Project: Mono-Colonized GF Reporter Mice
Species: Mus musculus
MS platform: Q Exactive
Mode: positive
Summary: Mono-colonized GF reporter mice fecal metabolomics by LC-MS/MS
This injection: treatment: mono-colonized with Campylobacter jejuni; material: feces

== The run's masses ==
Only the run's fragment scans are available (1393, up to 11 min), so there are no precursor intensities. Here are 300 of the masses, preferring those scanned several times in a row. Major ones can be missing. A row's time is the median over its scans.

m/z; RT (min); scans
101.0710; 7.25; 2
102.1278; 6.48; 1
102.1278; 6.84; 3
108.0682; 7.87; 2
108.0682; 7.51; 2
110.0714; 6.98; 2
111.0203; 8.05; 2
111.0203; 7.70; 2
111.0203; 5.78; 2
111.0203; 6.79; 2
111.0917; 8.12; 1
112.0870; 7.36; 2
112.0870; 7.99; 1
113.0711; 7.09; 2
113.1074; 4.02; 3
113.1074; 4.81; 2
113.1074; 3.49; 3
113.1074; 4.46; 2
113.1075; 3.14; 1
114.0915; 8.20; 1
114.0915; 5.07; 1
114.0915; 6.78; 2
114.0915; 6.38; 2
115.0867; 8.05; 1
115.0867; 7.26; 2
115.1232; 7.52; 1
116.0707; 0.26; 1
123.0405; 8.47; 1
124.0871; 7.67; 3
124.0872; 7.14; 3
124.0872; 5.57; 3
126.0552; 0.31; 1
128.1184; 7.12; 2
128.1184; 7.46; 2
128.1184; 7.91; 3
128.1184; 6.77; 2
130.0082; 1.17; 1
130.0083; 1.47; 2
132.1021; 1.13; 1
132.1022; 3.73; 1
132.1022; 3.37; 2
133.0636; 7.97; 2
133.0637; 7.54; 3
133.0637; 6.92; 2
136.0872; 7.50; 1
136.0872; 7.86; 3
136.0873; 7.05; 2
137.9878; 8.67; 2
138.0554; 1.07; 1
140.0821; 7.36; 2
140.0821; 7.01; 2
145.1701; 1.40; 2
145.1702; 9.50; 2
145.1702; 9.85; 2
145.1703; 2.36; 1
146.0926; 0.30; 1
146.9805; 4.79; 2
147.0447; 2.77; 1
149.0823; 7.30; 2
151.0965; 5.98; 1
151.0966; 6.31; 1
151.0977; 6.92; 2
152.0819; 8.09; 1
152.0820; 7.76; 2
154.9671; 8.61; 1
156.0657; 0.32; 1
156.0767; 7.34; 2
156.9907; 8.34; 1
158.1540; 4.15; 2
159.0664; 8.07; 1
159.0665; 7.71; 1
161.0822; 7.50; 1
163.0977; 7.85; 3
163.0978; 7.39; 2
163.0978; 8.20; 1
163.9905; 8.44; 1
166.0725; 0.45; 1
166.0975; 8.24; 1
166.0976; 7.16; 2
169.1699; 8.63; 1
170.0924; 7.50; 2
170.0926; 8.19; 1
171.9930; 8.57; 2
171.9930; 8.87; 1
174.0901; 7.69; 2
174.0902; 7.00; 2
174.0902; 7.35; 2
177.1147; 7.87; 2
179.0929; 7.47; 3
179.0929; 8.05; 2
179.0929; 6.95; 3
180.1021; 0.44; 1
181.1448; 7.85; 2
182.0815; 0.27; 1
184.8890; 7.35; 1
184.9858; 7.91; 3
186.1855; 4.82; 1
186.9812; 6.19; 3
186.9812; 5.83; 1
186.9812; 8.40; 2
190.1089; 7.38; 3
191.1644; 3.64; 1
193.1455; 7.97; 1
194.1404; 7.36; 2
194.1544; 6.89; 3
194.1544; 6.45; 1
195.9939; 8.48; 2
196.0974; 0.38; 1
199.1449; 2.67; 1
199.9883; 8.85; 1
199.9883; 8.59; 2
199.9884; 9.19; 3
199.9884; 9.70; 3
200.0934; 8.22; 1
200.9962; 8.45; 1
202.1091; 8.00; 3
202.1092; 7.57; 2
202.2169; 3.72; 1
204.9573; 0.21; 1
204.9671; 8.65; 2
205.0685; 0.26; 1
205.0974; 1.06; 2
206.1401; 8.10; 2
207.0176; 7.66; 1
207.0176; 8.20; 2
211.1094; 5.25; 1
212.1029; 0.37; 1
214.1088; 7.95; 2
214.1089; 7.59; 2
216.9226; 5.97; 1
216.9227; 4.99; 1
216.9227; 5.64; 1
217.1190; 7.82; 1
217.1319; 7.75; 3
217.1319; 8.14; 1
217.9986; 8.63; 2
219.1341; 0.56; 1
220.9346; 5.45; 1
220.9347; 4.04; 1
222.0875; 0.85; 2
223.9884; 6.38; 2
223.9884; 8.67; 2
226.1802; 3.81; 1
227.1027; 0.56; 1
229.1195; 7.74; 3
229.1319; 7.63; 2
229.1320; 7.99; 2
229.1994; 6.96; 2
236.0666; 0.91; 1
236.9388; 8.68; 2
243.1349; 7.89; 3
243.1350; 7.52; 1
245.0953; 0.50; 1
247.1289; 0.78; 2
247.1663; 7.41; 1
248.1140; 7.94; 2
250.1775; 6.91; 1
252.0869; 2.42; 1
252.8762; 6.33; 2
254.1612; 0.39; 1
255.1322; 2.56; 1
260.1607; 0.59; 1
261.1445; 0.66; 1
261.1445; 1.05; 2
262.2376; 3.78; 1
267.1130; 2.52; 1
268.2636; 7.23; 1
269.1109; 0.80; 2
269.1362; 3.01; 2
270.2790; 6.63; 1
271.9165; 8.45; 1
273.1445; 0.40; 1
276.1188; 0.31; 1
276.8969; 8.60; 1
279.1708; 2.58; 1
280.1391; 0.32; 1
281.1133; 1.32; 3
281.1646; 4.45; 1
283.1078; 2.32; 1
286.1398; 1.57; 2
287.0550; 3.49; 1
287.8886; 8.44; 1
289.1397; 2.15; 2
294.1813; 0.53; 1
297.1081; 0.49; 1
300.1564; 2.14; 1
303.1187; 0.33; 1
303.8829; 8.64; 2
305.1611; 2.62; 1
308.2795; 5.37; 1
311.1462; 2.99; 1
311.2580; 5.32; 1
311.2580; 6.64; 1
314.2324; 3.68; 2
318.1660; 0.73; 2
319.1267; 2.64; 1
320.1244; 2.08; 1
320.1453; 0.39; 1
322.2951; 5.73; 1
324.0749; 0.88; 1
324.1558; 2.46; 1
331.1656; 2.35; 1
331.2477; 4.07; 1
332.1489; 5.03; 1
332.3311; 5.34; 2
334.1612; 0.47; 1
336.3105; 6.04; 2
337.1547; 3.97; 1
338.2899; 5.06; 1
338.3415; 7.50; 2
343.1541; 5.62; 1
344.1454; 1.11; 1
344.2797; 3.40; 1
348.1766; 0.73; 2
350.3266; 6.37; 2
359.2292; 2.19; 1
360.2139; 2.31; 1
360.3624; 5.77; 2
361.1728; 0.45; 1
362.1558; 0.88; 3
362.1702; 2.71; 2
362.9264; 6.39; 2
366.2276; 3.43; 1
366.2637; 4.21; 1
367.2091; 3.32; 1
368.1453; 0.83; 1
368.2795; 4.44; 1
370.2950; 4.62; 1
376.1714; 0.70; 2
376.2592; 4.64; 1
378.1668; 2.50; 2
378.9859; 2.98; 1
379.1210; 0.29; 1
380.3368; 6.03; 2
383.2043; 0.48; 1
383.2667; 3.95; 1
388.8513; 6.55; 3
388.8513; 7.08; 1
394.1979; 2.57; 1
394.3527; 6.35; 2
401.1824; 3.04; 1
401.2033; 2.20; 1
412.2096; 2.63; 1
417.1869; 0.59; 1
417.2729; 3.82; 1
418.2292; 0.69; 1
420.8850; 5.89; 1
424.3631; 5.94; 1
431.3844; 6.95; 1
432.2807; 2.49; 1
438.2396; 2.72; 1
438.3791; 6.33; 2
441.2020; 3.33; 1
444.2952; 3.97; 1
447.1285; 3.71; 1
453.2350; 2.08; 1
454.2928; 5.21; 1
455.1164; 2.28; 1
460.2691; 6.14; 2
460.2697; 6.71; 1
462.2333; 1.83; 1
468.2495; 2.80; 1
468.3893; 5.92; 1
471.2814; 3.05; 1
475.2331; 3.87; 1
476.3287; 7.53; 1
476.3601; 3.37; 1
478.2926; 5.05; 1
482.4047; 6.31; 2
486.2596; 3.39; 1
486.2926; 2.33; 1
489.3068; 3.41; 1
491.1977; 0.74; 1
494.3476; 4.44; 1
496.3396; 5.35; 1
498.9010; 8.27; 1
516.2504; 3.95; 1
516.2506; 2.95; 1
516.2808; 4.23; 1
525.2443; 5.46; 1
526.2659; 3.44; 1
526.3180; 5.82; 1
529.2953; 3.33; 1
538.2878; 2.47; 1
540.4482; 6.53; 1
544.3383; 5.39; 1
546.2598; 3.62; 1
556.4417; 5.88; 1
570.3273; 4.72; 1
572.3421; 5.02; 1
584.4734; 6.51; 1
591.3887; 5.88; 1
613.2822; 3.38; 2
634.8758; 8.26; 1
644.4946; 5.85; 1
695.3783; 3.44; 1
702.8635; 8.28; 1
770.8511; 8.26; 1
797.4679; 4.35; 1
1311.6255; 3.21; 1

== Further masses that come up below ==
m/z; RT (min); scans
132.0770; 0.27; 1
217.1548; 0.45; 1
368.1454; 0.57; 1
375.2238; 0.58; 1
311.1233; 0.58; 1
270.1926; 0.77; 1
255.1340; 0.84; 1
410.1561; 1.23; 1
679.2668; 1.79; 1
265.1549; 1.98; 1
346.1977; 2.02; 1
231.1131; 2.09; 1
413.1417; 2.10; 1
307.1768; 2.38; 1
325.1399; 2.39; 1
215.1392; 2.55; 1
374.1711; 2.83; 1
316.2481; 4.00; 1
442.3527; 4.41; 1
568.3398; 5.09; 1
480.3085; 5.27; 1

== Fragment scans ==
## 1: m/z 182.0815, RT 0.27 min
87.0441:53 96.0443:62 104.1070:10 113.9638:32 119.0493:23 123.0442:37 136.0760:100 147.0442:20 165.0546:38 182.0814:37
[M+H]+ of C9H11NO3; best candidate, uncertain: Tyrosine, NC(Cc1ccc(O)cc1)C(=O)O.
Peaks: 182.0814 C9H12NO3+ precursor | 165.0546 C9H9O3+ loss of NH3 | 147.0442 C9H7O2+ loss of H2O + NH3 | 136.0760 C8H10NO+ loss of CH2O2 | 123.0442 C7H7O2+ loss of C2H5NO | 119.0493 C8H7O+ loss of CH5NO2 | 96.0443 C5H6NO+ loss of C4H6O2 | 87.0441 C4H7O2+ loss of C5H5NO
Ranked candidates for C9H11NO3 [M+H]+: Tyrosine, NC(Cc1ccc(O)cc1)C(=O)O: 67% | none of these: 33%

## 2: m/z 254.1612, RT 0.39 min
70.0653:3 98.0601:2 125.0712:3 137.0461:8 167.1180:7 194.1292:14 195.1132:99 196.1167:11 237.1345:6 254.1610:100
[M+H]+ of C11H19N5O2; a weak lead is Verpacamide A, NC(N)=NCCCC1NC(=O)C2CCCN2C1=O or something close to it. Class: Carboxylic acids and derivatives.
Peaks: 254.1610 C11H20N5O2+ precursor | 237.1345 C11H17N4O2+ loss of NH3 | 195.1132 C10H15N2O2+ loss of CH5N3 | 194.1292 C10H16N3O+ loss of CH4N2O | 167.1180 C9H15N2O+ loss of C2H5N3O | 137.0461 C5H5N4O+

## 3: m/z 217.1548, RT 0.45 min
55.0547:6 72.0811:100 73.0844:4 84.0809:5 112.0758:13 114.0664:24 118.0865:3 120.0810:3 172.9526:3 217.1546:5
Level 3: C10H20N2O3 | [M+H]+ | Valylvaline or isomer | O=C(O)C(NC(=O)C(N)C(C)C)C(C)C. Compound class: Organic acids and derivatives > Carboxylic acids and derivatives.
Peaks: 217.1546 C10H21N2O3+ precursor | 118.0865 C5H12NO2+ loss of C5H9NO | 72.0811 C4H10N+ | 55.0547 C4H7+

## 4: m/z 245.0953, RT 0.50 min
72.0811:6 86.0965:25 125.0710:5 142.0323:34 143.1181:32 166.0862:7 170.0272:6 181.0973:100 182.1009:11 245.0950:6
[M+H]+ of C10H16N2O3S; a weak lead is Cyclo(L-Pro-OMet), C[S+]([O-])CCC1NC(=O)C2CCCN2C1=O or something close to it.
Peaks: 245.0950 C10H17N2O3S+ precursor | 181.0973 C9H13N2O2+ loss of CH4OS | 170.0272 C7H8NO2S+ loss of C3H9NO | 166.0862 C9H12NO2+ loss of CH5NOS | 143.1181 C7H15N2O+ | 142.0323 C6H8NOS+ | 125.0710 C6H9N2O+ | 86.0965 C5H12N+ | 72.0811 C4H10N+

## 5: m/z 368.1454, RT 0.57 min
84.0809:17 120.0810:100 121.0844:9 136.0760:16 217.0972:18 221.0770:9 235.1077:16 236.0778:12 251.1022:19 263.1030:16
Likely Phe-Asp-Ser, NC(Cc1ccccc1)C(=O)NC(CC(=O)O)C(=O)NC(CO)C(=O)O or a close isomer (C16H21N3O7, [M+H]+). Class: Polypeptides.
Peaks: 263.1030 C13H15N2O4+ | 251.1022 C12H15N2O4+ | 236.0778 C8H14NO7+ | 235.1077 C12H15N2O3+ | 221.0770 C7H13N2O6+ | 217.0972 C12H13N2O2+ | 136.0760 C8H10NO+ | 120.0810 C8H10N+ | 84.0809 C5H10N+

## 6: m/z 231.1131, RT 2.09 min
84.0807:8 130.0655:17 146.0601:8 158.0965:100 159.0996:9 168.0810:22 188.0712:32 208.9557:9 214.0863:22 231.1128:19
Level 2: Tetrahydroharman-3-carboxylic acid | C13H14N2O2 | [M+H]+ | CC1NC(C(=O)O)Cc2c1[nH]c1ccccc21. (Alkaloids and derivatives > Harmala alkaloids).
Peaks: 231.1128 C13H15N2O2+ precursor | 214.0863 C13H12NO2+ loss of NH3 | 188.0712 C11H10NO2+ loss of C2H5N | 168.0810 C12H10N+ loss of CH5NO2 | 158.0965 C11H12N+ loss of C2H3NO2 | 146.0601 C9H8NO+ loss of C4H7NO | 130.0655 C9H8N+ indolylmethyl (quinolinium)

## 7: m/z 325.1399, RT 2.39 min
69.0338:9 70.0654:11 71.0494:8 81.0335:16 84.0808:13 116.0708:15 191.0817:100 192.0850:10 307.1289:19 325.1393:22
Likely Quinoxalinedione + 2Methyl +, Cc1cc2[nH]c(=O)c(=O)n(CC(O)C(O)C(O)CO)c2cc1C (C15H20N2O6, [M+H]+). Class: Diazanaphthalenes.
Peaks: 325.1393 C15H21N2O6+ precursor | 307.1289 C15H19N2O5+ loss of H2O | 191.0817 C10H11N2O2+ | 116.0708 C5H10NO2+ | 84.0808 C5H10N+ | 81.0335 C5H5O+ | 71.0494 C4H7O+ | 70.0654 C4H8N+ | 69.0338 C4H5O+
Ranked candidates for C15H20N2O6 [M+H]+: Quinoxalinedione + 2Methyl +, Cc1cc2[nH]c(=O)c(=O)n(CC(O)C(O)C(O)CO)c2cc1C: 79% | none of these: 21%

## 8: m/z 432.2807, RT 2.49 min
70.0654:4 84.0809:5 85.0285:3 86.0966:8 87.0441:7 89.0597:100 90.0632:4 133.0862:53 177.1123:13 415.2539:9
Likely Nonaethylene glycol, OCCOCCOCCOCCOCCOCCOCCOCCOCCO (C18H38O10, [M+NH4]+). Class: Organooxygen compounds.
Peaks: 415.2539 C18H39O10+ loss of NH3 | 177.1123 C8H17O4+ | 133.0862 C6H13O3+ | 89.0597 C4H9O2+ | 87.0441 C4H7O2+
Ranked candidates for C18H38O10 [M+NH4]+: Nonaethylene glycol, OCCOCCOCCOCCOCCOCCOCCOCCOCCO: 85% | none of these: 15%

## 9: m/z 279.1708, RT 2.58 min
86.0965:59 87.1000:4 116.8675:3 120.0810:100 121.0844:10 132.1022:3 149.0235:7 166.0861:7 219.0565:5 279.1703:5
[M+H]+ of C15H22N2O3; a weak lead is H-Phe-Leu-OH, CC(C)CC(NC(=O)C(N)Cc1ccccc1)C(=O)O or something close to it. Class: Carboxylic acids and derivatives.
Peaks: 279.1703 C15H23N2O3+ precursor | 166.0861 C9H12NO2+ | 149.0235 C8H5O3+ | 120.0810 C8H10N+ | 86.0965 C5H12N+

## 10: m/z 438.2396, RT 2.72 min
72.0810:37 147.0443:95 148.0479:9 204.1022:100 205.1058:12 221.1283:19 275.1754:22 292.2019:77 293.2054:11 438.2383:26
Level 3: C25H31N3O4 | [M+H]+ | Dicoumaroyl Spermidine or isomer | O=C(C=Cc1ccc(O)cc1)NCCCCNCCCNC(=O)C=Cc1ccc(O)cc1. Class: Benzenoids > Benzene and substituted derivatives.
Peaks: 438.2383 C25H32N3O4+ precursor | 292.2019 C16H26N3O2+ | 275.1754 C16H23N2O2+ | 221.1283 C12H17N2O2+ | 204.1022 C12H14NO2+ | 147.0443 C9H7O2+ | 72.0810 C4H10N+

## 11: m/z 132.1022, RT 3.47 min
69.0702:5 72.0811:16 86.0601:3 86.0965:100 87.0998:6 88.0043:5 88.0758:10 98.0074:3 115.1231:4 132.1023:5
[M+H]+ of C6H13NO2; a weak lead is Leucine, CC(C)CC(N)C(=O)O or something close to it. Class: Carboxylic acids and derivatives.
Peaks: 132.1023 C6H14NO2+ precursor | 88.0758 C4H10NO+ loss of C2H4O | 86.0965 C5H12N+ loss of CH2O2 | 72.0811 C4H10N+ loss of C2H4O2 | 69.0702 C5H9+ loss of CH5NO2

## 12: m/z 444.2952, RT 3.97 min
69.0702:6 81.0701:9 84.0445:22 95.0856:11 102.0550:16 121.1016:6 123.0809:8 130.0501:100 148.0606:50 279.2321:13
[M+H]+ of C23H41NO7; a weak lead is 2-(17-carboxyheptadecanoylamino)pentanedioic acid, O=C(O)CCCCCCCCCCCCCCCCC(=O)NC(CCC(=O)O)C(=O)O or something close to it. Class: Carboxylic acids and derivatives.
Peaks: 279.2321 C18H31O2+ | 148.0606 C5H10NO4+ | 130.0501 C5H8NO3+ | 123.0809 C8H11O+ | 121.1016 C9H13+ | 102.0550 C4H8NO2+ | 95.0856 C7H11+ | 84.0445 C4H6NO+ | 81.0701 C6H9+ | 69.0702 C5H9+
Ranked candidates for C23H41NO7 [M+H]+: 2-(17-carboxyheptadecanoylamino)pentanedioic acid, O=C(O)CCCCCCCCCCCCCCCCC(=O)NC(CCC(=O)O)C(=O)O: 17% | O=C(O)CCC(NC(=O)CCCCCCCC1OC1CCCCCCCCO)C(=O)O (in silico): 5% | CCCCCCC(O)CC1OC1CCCCCCCC(=O)NC(CCC(=O)O)C(=O)O (in silico): 4% | none of these: 74%

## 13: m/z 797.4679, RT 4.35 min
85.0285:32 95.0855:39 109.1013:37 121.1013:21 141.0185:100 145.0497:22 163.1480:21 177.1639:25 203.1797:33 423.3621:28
[M+H]+ of C42H68O14; a weak lead is Soyasaponin III, CC1(C)CC(O)C2(C)CCC3(C)C(=CCC4C5(C)CCC(OC6OC(C(=O)O)C(O)C(O)C6OC6OC(CO)C(O)C(O)C6O)C(C)(CO)C5CCC43C)C2C1 or something close to it.
Peaks: 423.3621 C30H47O+ | 203.1797 C15H23+ | 177.1639 C13H21+ | 163.1480 C12H19+ | 145.0497 C6H9O4+ | 141.0185 C6H5O4+ | 121.1013 C9H13+ | 109.1013 C8H13+ | 95.0855 C7H11+ | 85.0285 C4H5O2+
Ranked candidates for C42H68O14 [M+H]+: Soyasaponin III, CC1(C)CC(O)C2(C)CCC3(C)C(=CCC4C5(C)CCC(OC6OC(C(=O)O)C(O)C(O)C6OC6OC(CO)C(O)C(O)C6O)C(C)(CO)C5CCC43C)C2C1: 29% | none of these: 71%

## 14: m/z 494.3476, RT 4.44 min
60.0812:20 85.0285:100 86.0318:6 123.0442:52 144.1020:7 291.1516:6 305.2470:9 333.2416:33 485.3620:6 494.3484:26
[M+H]+ of CAR 21:4;O2, C28H47NO6 (rule-based lipid annotation).
Peaks: 494.3484 C28H48NO6+ precursor | 333.2416 C21H33O3+ | 305.2470 C20H33O2+ | 144.1020 C7H14NO2+ | 123.0442 C7H7O2+ | 85.0285 C4H5O2+ | 60.0812 C3H10N+

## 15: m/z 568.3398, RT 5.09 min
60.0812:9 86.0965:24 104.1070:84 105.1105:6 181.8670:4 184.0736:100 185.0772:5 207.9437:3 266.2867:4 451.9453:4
Level 3: LPC 22:6 | C30H50NO7P | [M+H]+.
Peaks: 184.0736 C5H15NO4P+ | 104.1070 C5H14NO+ | 86.0965 C5H12N+ | 60.0812 C3H10N+

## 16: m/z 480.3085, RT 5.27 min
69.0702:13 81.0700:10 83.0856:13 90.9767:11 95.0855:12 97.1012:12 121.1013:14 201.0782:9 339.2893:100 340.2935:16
Fragments are those of a lysophosphatidylethanolamine. Mass fits LPE 18:1, C23H46NO7P, as [M+H]+. Double-bond position and branching are not determined.
Peaks: 339.2893 C21H39O3+ | 121.1013 C9H13+ | 97.1012 C7H13+ | 95.0855 C7H11+ | 83.0856 C6H11+ | 81.0700 C6H9+ | 69.0702 C5H9+

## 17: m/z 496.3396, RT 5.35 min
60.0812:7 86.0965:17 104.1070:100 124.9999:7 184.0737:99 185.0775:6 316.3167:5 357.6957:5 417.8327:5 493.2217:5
Lipid: LPC 16:0 (C24H50NO7P, [M+H]+).
Peaks: 184.0737 C5H15NO4P+ | 124.9999 C2H6O4P+ | 104.1070 C5H14NO+ | 86.0965 C5H12N+ | 60.0812 C3H10N+

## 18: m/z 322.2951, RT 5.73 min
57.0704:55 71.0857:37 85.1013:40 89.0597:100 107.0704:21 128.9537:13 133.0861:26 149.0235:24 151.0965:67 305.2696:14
[M+NH4]+ of C17H36O4; a weak lead is 2-[2-(2-undecoxyethoxy)ethoxy]ethanol, CCCCCCCCCCCOCCOCCOCCO or something close to it. Class: Organooxygen compounds.
Peaks: 305.2696 C17H37O4+ loss of NH3 | 151.0965 C6H15O4+ | 107.0704 C4H11O3+ | 85.1013 C6H13+ | 71.0857 C5H11+ | 57.0704 C4H9+

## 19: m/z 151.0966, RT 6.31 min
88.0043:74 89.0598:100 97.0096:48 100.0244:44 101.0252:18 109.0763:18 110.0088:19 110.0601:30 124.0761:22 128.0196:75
Likely Triethylene glycol, OCCOCCOCCO (C6H14O4, [M+H]+). Some main peaks are unassigned, so the spectrum may be mixed.

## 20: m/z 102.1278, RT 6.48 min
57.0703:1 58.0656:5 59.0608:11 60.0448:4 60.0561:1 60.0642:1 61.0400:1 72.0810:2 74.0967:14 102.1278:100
Likely Triethylamine, CCN(CC)CC (C6H15N, [M+H]+). Class: Organonitrogen compounds.
Peaks: 102.1278 C6H16N+ precursor | 74.0967 C4H12N+ loss of C2H4 | 72.0810 C4H10N+ loss of C2H6 | 58.0656 C3H8N+ loss of C3H8 | 57.0703 C4H9+ loss of C2H7N
Ranked candidates for C6H15N [M+H]+: Triethylamine, CCN(CC)CC: 80% | none of these: 20%

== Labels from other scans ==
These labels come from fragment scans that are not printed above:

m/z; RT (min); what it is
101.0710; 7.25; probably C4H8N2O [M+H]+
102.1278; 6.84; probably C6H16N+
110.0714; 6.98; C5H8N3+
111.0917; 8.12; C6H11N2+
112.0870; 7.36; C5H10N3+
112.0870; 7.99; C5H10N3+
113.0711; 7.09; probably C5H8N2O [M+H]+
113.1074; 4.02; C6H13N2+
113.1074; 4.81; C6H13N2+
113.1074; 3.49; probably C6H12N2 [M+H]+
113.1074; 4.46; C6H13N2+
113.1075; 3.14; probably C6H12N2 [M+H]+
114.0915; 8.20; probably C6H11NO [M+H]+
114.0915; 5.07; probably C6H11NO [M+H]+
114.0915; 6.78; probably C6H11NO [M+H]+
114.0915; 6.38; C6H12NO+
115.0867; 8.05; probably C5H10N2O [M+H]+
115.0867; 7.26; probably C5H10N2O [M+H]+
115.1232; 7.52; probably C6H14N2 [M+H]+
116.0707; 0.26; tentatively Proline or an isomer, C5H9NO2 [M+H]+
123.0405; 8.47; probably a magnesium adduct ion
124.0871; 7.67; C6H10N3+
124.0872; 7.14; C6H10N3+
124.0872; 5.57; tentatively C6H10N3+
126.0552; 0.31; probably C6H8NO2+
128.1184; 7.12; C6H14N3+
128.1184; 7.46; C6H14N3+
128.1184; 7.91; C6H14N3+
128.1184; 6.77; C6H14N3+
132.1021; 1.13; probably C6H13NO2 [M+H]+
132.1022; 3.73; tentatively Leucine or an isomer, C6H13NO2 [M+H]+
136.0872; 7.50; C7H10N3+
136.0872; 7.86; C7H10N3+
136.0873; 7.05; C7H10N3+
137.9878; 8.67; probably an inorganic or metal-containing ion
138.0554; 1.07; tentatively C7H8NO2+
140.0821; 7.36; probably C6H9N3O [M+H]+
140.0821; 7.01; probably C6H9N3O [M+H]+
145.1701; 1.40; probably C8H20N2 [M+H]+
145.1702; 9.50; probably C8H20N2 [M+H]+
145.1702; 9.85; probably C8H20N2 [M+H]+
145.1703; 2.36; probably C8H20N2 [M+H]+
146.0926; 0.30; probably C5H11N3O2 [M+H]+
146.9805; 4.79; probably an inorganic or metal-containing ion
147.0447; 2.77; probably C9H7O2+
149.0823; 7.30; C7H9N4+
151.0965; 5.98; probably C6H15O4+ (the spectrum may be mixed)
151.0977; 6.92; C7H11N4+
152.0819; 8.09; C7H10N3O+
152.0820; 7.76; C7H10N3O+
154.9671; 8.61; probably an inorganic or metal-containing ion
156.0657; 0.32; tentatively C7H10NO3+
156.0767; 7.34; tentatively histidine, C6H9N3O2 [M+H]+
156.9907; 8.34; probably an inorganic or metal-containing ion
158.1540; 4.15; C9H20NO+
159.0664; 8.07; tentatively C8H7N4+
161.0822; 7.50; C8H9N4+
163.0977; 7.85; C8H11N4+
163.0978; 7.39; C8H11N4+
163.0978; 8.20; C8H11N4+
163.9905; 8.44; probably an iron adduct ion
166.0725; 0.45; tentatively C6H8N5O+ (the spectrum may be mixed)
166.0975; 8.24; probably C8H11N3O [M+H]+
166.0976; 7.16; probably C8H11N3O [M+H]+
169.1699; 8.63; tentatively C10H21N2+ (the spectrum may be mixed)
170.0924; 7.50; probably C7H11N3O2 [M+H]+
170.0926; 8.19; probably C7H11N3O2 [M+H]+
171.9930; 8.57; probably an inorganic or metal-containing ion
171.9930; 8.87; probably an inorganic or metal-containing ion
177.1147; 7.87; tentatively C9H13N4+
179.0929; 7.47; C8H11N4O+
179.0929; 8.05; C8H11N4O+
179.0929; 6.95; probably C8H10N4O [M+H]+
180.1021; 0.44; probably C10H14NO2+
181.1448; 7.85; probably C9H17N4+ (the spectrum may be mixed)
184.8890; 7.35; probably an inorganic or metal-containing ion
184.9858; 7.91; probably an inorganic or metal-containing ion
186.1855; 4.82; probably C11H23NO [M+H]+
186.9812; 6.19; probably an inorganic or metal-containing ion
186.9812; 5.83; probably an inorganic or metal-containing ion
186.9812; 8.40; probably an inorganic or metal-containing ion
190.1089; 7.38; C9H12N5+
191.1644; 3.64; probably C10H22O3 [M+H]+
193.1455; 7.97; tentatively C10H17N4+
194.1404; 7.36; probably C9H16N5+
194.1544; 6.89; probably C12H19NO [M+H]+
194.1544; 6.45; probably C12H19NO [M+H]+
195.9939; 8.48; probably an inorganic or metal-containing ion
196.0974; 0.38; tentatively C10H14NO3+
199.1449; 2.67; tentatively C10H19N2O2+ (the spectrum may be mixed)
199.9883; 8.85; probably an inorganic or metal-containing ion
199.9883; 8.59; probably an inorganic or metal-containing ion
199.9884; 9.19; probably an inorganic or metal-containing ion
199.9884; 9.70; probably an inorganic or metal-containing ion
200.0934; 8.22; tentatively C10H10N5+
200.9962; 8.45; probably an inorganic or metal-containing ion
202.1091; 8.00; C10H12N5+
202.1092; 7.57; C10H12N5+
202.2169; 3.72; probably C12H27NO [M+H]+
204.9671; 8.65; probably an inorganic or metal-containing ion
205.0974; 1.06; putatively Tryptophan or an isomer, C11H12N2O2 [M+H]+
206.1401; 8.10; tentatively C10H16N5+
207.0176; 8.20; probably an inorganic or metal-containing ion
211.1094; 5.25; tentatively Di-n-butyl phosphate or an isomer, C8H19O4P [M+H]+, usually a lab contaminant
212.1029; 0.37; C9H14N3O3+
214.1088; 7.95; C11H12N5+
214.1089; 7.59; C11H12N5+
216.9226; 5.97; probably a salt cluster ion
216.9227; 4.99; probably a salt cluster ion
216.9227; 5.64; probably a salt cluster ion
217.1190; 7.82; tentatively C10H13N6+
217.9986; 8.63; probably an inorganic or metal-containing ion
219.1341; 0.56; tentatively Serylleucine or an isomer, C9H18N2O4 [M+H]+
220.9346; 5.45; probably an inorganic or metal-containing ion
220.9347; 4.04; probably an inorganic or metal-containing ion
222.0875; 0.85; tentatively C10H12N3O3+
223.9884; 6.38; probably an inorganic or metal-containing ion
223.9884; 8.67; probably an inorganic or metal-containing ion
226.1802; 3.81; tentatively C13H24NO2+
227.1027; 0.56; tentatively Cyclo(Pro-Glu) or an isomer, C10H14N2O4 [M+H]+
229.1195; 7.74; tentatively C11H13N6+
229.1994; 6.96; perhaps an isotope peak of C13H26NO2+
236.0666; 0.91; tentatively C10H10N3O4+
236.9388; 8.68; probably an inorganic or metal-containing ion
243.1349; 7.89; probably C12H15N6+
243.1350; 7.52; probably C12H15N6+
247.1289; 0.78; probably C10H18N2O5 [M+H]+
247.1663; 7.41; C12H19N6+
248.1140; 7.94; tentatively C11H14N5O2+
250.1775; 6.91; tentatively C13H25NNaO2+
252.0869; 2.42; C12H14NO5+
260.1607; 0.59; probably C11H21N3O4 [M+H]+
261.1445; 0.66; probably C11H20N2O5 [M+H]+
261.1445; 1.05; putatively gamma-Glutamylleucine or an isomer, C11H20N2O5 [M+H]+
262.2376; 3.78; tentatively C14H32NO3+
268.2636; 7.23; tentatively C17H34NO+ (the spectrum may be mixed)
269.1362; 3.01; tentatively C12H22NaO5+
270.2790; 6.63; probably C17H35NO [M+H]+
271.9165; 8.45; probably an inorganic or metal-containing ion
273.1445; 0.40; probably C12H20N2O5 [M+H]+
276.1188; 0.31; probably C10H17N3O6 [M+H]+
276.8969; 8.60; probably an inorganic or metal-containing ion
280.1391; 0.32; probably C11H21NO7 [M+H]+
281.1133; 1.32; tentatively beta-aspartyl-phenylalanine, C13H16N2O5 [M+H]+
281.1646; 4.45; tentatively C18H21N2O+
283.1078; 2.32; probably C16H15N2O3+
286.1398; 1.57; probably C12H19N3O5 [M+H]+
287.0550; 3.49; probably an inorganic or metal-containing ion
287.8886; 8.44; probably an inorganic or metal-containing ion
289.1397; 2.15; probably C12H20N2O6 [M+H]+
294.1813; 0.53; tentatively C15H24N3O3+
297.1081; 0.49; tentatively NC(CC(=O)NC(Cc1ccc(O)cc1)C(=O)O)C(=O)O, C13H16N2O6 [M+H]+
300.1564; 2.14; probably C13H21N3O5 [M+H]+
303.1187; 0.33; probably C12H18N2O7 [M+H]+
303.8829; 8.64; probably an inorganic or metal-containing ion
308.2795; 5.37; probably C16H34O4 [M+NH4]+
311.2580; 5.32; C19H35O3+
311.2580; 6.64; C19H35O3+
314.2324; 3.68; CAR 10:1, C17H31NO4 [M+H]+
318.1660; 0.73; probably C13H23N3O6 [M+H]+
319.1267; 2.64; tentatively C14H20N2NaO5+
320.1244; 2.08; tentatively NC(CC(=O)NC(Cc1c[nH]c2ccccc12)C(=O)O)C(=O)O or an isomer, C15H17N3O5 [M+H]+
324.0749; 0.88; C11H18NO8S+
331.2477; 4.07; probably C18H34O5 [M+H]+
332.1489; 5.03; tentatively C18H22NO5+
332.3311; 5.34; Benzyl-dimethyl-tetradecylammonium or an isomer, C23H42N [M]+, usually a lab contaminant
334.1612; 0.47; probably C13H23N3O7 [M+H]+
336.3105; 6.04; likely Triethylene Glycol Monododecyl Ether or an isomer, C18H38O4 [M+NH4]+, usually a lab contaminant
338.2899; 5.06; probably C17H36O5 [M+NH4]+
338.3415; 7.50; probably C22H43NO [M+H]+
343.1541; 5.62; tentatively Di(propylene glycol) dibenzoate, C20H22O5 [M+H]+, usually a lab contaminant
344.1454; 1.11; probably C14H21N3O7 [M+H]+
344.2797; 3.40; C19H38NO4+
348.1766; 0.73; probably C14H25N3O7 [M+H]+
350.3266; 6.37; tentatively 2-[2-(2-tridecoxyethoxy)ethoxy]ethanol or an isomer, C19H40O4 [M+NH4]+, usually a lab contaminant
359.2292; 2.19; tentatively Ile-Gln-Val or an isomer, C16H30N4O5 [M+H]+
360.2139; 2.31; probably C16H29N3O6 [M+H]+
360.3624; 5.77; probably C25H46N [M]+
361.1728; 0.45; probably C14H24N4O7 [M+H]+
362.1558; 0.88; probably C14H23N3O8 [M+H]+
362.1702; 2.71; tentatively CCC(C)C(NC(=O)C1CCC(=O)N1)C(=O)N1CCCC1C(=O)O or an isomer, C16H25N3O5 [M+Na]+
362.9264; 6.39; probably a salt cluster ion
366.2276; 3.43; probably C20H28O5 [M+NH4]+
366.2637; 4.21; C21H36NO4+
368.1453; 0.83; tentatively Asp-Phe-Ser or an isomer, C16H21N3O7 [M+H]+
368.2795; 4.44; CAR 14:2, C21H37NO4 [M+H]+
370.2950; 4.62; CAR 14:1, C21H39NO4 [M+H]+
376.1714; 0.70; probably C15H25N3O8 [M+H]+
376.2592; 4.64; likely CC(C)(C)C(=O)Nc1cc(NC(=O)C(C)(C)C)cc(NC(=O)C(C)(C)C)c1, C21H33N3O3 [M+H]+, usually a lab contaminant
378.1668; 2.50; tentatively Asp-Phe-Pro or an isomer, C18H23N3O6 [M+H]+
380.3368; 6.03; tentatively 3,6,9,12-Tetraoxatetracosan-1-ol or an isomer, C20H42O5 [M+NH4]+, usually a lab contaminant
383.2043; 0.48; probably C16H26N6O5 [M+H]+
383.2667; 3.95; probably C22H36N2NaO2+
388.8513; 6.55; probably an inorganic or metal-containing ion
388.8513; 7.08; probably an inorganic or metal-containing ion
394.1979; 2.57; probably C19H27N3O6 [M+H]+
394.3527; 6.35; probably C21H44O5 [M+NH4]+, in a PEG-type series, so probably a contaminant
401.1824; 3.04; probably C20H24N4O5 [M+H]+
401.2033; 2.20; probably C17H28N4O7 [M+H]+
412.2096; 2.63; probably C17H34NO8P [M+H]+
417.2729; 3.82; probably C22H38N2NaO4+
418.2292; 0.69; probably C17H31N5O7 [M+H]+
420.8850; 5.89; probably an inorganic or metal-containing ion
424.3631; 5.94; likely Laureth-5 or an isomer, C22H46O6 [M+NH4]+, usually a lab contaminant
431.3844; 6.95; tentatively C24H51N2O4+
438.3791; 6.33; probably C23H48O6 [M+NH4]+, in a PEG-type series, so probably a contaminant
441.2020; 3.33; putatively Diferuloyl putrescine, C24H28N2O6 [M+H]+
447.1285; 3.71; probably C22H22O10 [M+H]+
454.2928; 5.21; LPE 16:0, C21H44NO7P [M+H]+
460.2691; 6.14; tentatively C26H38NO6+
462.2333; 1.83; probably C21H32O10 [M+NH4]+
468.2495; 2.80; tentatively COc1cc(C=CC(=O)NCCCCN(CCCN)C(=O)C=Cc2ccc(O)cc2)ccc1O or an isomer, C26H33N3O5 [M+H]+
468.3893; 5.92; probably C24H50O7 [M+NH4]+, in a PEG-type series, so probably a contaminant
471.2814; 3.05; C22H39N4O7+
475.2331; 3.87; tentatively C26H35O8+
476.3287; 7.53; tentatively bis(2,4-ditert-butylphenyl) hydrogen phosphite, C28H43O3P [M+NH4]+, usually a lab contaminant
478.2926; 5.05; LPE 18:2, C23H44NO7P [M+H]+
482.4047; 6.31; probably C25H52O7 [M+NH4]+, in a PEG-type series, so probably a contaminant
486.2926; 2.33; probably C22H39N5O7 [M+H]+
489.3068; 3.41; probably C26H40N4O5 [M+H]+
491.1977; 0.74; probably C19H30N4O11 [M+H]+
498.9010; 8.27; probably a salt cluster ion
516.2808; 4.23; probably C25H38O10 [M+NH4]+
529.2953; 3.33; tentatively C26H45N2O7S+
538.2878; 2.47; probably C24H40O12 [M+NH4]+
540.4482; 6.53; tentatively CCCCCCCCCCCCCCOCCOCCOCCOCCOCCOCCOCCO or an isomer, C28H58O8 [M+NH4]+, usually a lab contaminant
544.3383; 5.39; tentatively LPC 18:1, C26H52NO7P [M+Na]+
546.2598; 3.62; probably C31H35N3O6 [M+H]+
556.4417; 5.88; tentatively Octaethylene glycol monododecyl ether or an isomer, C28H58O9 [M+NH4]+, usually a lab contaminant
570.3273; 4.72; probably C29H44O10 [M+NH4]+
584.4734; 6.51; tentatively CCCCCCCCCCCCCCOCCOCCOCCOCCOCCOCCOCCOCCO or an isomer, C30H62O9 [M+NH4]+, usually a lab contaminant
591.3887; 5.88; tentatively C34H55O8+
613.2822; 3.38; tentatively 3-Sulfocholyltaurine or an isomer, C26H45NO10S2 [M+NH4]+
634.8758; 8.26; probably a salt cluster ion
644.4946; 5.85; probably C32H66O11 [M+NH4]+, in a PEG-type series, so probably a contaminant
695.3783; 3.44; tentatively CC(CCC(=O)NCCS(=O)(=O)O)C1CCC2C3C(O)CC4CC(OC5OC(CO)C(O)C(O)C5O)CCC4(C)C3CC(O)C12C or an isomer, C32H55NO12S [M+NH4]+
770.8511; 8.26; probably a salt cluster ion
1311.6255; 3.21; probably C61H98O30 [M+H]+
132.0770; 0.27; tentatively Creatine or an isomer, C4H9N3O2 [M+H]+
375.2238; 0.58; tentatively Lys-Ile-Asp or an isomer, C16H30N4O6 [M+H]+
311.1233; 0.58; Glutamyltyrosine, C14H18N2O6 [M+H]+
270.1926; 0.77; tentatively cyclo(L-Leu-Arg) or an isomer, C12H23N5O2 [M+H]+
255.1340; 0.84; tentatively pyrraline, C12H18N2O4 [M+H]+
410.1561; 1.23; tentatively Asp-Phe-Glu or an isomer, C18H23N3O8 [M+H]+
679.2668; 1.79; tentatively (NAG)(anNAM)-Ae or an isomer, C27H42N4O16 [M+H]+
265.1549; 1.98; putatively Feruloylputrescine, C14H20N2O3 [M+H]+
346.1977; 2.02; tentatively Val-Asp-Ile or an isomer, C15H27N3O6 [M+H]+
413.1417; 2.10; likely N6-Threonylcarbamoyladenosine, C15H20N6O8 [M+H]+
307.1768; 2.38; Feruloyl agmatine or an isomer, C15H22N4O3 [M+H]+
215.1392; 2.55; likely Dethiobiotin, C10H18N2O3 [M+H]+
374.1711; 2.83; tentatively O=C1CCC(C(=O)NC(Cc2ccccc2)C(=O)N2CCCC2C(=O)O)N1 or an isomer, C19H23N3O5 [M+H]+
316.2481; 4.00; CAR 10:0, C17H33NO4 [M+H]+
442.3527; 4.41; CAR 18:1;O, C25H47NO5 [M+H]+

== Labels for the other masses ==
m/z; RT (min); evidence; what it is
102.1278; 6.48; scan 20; likely Triethylamine, C6H15N [M+H]+, usually a lab contaminant
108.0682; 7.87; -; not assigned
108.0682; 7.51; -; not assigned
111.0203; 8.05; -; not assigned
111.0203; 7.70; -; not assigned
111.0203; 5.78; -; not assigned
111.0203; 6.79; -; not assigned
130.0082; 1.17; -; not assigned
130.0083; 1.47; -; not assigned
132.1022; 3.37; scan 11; tentatively Leucine or an isomer, C6H13NO2 [M+H]+
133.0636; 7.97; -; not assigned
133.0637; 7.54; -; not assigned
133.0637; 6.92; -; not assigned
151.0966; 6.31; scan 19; likely Triethylene glycol, C6H14O4 [M+H]+ (the spectrum may be mixed), usually a lab contaminant
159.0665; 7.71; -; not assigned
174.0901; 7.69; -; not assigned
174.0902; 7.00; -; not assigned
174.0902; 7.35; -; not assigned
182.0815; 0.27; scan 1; tentatively Tyrosine, C9H11NO3 [M+H]+
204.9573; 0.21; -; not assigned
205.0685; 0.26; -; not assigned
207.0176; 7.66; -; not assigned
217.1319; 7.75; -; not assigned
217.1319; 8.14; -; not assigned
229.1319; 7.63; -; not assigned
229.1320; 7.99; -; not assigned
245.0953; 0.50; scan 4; tentatively Cyclo(L-Pro-OMet) or an isomer, C10H16N2O3S [M+H]+
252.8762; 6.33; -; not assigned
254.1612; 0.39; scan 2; tentatively Verpacamide A or an isomer, C11H19N5O2 [M+H]+
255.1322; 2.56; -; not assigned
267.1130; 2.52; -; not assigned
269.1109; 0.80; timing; probably [M+Na]+ of the molecule that gives 247.1289 (C10H18N2O5)
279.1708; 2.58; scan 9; tentatively H-Phe-Leu-OH or an isomer, C15H22N2O3 [M+H]+
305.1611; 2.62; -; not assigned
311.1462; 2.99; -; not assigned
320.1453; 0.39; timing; probably [M+NH4]+ of the molecule that gives 303.1187 (C12H18N2O7)
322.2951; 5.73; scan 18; tentatively 2-[2-(2-undecoxyethoxy)ethoxy]ethanol or an isomer, C17H36O4 [M+NH4]+, usually a lab contaminant
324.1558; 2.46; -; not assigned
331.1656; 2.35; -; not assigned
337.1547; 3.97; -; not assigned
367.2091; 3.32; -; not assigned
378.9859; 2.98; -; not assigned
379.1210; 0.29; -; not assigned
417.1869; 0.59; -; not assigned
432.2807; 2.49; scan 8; likely Nonaethylene glycol, C18H38O10 [M+NH4]+, usually a lab contaminant
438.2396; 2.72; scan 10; tentatively Dicoumaroyl Spermidine or an isomer, C25H31N3O4 [M+H]+
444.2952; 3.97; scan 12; tentatively 2-(17-carboxyheptadecanoylamino)pentanedioic acid or an isomer, C23H41NO7 [M+H]+
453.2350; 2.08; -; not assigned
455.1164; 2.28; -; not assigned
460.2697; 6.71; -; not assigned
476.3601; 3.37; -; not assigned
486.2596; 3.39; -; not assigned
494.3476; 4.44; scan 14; CAR 21:4;O2, C28H47NO6 [M+H]+
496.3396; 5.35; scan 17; LPC 16:0, C24H50NO7P [M+H]+
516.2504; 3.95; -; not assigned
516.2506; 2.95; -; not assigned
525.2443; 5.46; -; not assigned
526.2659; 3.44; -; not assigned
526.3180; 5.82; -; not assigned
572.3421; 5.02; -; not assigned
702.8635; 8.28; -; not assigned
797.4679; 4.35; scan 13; tentatively Soyasaponin III or an isomer, C42H68O14 [M+H]+
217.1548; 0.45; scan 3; tentatively Valylvaline or an isomer, C10H20N2O3 [M+H]+
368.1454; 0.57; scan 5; likely Phe-Asp-Ser or an isomer, C16H21N3O7 [M+H]+
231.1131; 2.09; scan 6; putatively Tetrahydroharman-3-carboxylic acid, C13H14N2O2 [M+H]+
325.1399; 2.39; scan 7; likely Quinoxalinedione + 2Methyl +, C15H20N2O6 [M+H]+
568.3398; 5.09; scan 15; LPC 22:6, C30H50NO7P [M+H]+
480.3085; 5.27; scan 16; LPE 18:1, C23H46NO7P [M+H]+

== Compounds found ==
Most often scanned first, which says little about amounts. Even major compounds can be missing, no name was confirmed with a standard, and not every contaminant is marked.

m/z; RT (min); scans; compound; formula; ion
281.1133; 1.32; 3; tentatively beta-aspartyl-phenylalanine; C13H16N2O5; [M+H]+
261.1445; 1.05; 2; putatively gamma-Glutamylleucine or an isomer; C11H20N2O5; [M+H]+
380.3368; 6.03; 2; tentatively 3,6,9,12-Tetraoxatetracosan-1-ol or an isomer, usually a lab contaminant; C20H42O5; [M+NH4]+
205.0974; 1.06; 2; putatively Tryptophan or an isomer; C11H12N2O2; [M+H]+
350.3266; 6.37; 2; tentatively 2-[2-(2-tridecoxyethoxy)ethoxy]ethanol or an isomer, usually a lab contaminant; C19H40O4; [M+NH4]+
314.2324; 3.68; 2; CAR 10:1; C17H31NO4; [M+H]+
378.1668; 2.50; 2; tentatively Asp-Phe-Pro or an isomer; C18H23N3O6; [M+H]+
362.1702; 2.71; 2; tentatively CCC(C)C(NC(=O)C1CCC(=O)N1)C(=O)N1CCCC1C(=O)O or an isomer; C16H25N3O5; [M+Na]+
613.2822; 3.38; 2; tentatively 3-Sulfocholyltaurine or an isomer; C26H45NO10S2; [M+NH4]+
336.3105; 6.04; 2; likely Triethylene Glycol Monododecyl Ether or an isomer, usually a lab contaminant; C18H38O4; [M+NH4]+
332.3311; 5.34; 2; Benzyl-dimethyl-tetradecylammonium or an isomer, usually a lab contaminant; C23H42N; [M]+
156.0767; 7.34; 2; tentatively histidine; C6H9N3O2; [M+H]+
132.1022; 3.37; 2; tentatively Leucine or an isomer; C6H13NO2; [M+H]+
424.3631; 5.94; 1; likely Laureth-5 or an isomer, usually a lab contaminant; C22H46O6; [M+NH4]+
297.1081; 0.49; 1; tentatively NC(CC(=O)NC(Cc1ccc(O)cc1)C(=O)O)C(=O)O; C13H16N2O6; [M+H]+
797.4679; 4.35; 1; tentatively Soyasaponin III or an isomer; C42H68O14; [M+H]+
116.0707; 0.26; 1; tentatively Proline or an isomer; C5H9NO2; [M+H]+
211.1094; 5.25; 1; tentatively Di-n-butyl phosphate or an isomer, usually a lab contaminant; C8H19O4P; [M+H]+
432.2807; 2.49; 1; likely Nonaethylene glycol, usually a lab contaminant; C18H38O10; [M+NH4]+
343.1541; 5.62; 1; tentatively Di(propylene glycol) dibenzoate, usually a lab contaminant; C20H22O5; [M+H]+
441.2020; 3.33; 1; putatively Diferuloyl putrescine; C24H28N2O6; [M+H]+
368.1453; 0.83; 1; tentatively Asp-Phe-Ser or an isomer; C16H21N3O7; [M+H]+
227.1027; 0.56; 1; tentatively Cyclo(Pro-Glu) or an isomer; C10H14N2O4; [M+H]+
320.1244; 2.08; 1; tentatively NC(CC(=O)NC(Cc1c[nH]c2ccccc12)C(=O)O)C(=O)O or an isomer; C15H17N3O5; [M+H]+
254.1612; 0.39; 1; tentatively Verpacamide A or an isomer; C11H19N5O2; [M+H]+
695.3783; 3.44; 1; tentatively CC(CCC(=O)NCCS(=O)(=O)O)C1CCC2C3C(O)CC4CC(OC5OC(CO)C(O)C(O)C5O)CCC4(C)C3CC(O)C12C or an isomer; C32H55NO12S; [M+NH4]+
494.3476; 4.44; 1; CAR 21:4;O2; C28H47NO6; [M+H]+
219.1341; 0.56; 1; tentatively Serylleucine or an isomer; C9H18N2O4; [M+H]+
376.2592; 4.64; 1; likely CC(C)(C)C(=O)Nc1cc(NC(=O)C(C)(C)C)cc(NC(=O)C(C)(C)C)c1, usually a lab contaminant; C21H33N3O3; [M+H]+
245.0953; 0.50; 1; tentatively Cyclo(L-Pro-OMet) or an isomer; C10H16N2O3S; [M+H]+
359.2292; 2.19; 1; tentatively Ile-Gln-Val or an isomer; C16H30N4O5; [M+H]+
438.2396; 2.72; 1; tentatively Dicoumaroyl Spermidine or an isomer; C25H31N3O4; [M+H]+
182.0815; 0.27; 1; tentatively Tyrosine; C9H11NO3; [M+H]+
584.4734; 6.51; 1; tentatively CCCCCCCCCCCCCCOCCOCCOCCOCCOCCOCCOCCOCCO or an isomer, usually a lab contaminant; C30H62O9; [M+NH4]+
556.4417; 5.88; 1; tentatively Octaethylene glycol monododecyl ether or an isomer, usually a lab contaminant; C28H58O9; [M+NH4]+
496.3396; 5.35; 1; LPC 16:0; C24H50NO7P; [M+H]+
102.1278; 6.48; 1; likely Triethylamine, usually a lab contaminant; C6H15N; [M+H]+
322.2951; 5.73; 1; tentatively 2-[2-(2-undecoxyethoxy)ethoxy]ethanol or an isomer, usually a lab contaminant; C17H36O4; [M+NH4]+
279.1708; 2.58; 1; tentatively H-Phe-Leu-OH or an isomer; C15H22N2O3; [M+H]+
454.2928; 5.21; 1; LPE 16:0; C21H44NO7P; [M+H]+
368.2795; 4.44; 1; CAR 14:2; C21H37NO4; [M+H]+
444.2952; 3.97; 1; tentatively 2-(17-carboxyheptadecanoylamino)pentanedioic acid or an isomer; C23H41NO7; [M+H]+
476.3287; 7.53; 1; tentatively bis(2,4-ditert-butylphenyl) hydrogen phosphite, usually a lab contaminant; C28H43O3P; [M+NH4]+
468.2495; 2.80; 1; tentatively COc1cc(C=CC(=O)NCCCCN(CCCN)C(=O)C=Cc2ccc(O)cc2)ccc1O or an isomer; C26H33N3O5; [M+H]+
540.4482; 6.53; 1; tentatively CCCCCCCCCCCCCCOCCOCCOCCOCCOCCOCCOCCO or an isomer, usually a lab contaminant; C28H58O8; [M+NH4]+
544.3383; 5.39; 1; tentatively LPC 18:1; C26H52NO7P; [M+Na]+
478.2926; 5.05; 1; LPE 18:2; C23H44NO7P; [M+H]+
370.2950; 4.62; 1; CAR 14:1; C21H39NO4; [M+H]+
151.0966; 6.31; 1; likely Triethylene glycol (the spectrum may be mixed), usually a lab contaminant; C6H14O4; [M+H]+
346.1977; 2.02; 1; tentatively Val-Asp-Ile or an isomer; C15H27N3O6; [M+H]+
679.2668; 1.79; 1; tentatively (NAG)(anNAM)-Ae or an isomer; C27H42N4O16; [M+H]+
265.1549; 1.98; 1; putatively Feruloylputrescine; C14H20N2O3; [M+H]+
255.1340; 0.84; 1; tentatively pyrraline; C12H18N2O4; [M+H]+
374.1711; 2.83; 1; tentatively O=C1CCC(C(=O)NC(Cc2ccccc2)C(=O)N2CCCC2C(=O)O)N1 or an isomer; C19H23N3O5; [M+H]+
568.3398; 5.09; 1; LPC 22:6; C30H50NO7P; [M+H]+
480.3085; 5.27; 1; LPE 18:1; C23H46NO7P; [M+H]+
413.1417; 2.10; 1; likely N6-Threonylcarbamoyladenosine; C15H20N6O8; [M+H]+
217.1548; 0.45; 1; tentatively Valylvaline or an isomer; C10H20N2O3; [M+H]+
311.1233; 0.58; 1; Glutamyltyrosine; C14H18N2O6; [M+H]+
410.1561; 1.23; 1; tentatively Asp-Phe-Glu or an isomer; C18H23N3O8; [M+H]+
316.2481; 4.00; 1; CAR 10:0; C17H33NO4; [M+H]+
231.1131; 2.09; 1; putatively Tetrahydroharman-3-carboxylic acid; C13H14N2O2; [M+H]+
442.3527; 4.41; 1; CAR 18:1;O; C25H47NO5; [M+H]+
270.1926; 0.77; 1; tentatively cyclo(L-Leu-Arg) or an isomer; C12H23N5O2; [M+H]+
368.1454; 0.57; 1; likely Phe-Asp-Ser or an isomer; C16H21N3O7; [M+H]+
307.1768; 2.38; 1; Feruloyl agmatine or an isomer; C15H22N4O3; [M+H]+
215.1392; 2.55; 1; likely Dethiobiotin; C10H18N2O3; [M+H]+
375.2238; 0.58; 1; tentatively Lys-Ile-Asp or an isomer; C16H30N4O6; [M+H]+
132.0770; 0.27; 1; tentatively Creatine or an isomer; C4H9N3O2; [M+H]+
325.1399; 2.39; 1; likely Quinoxalinedione + 2Methyl +; C15H20N2O6; [M+H]+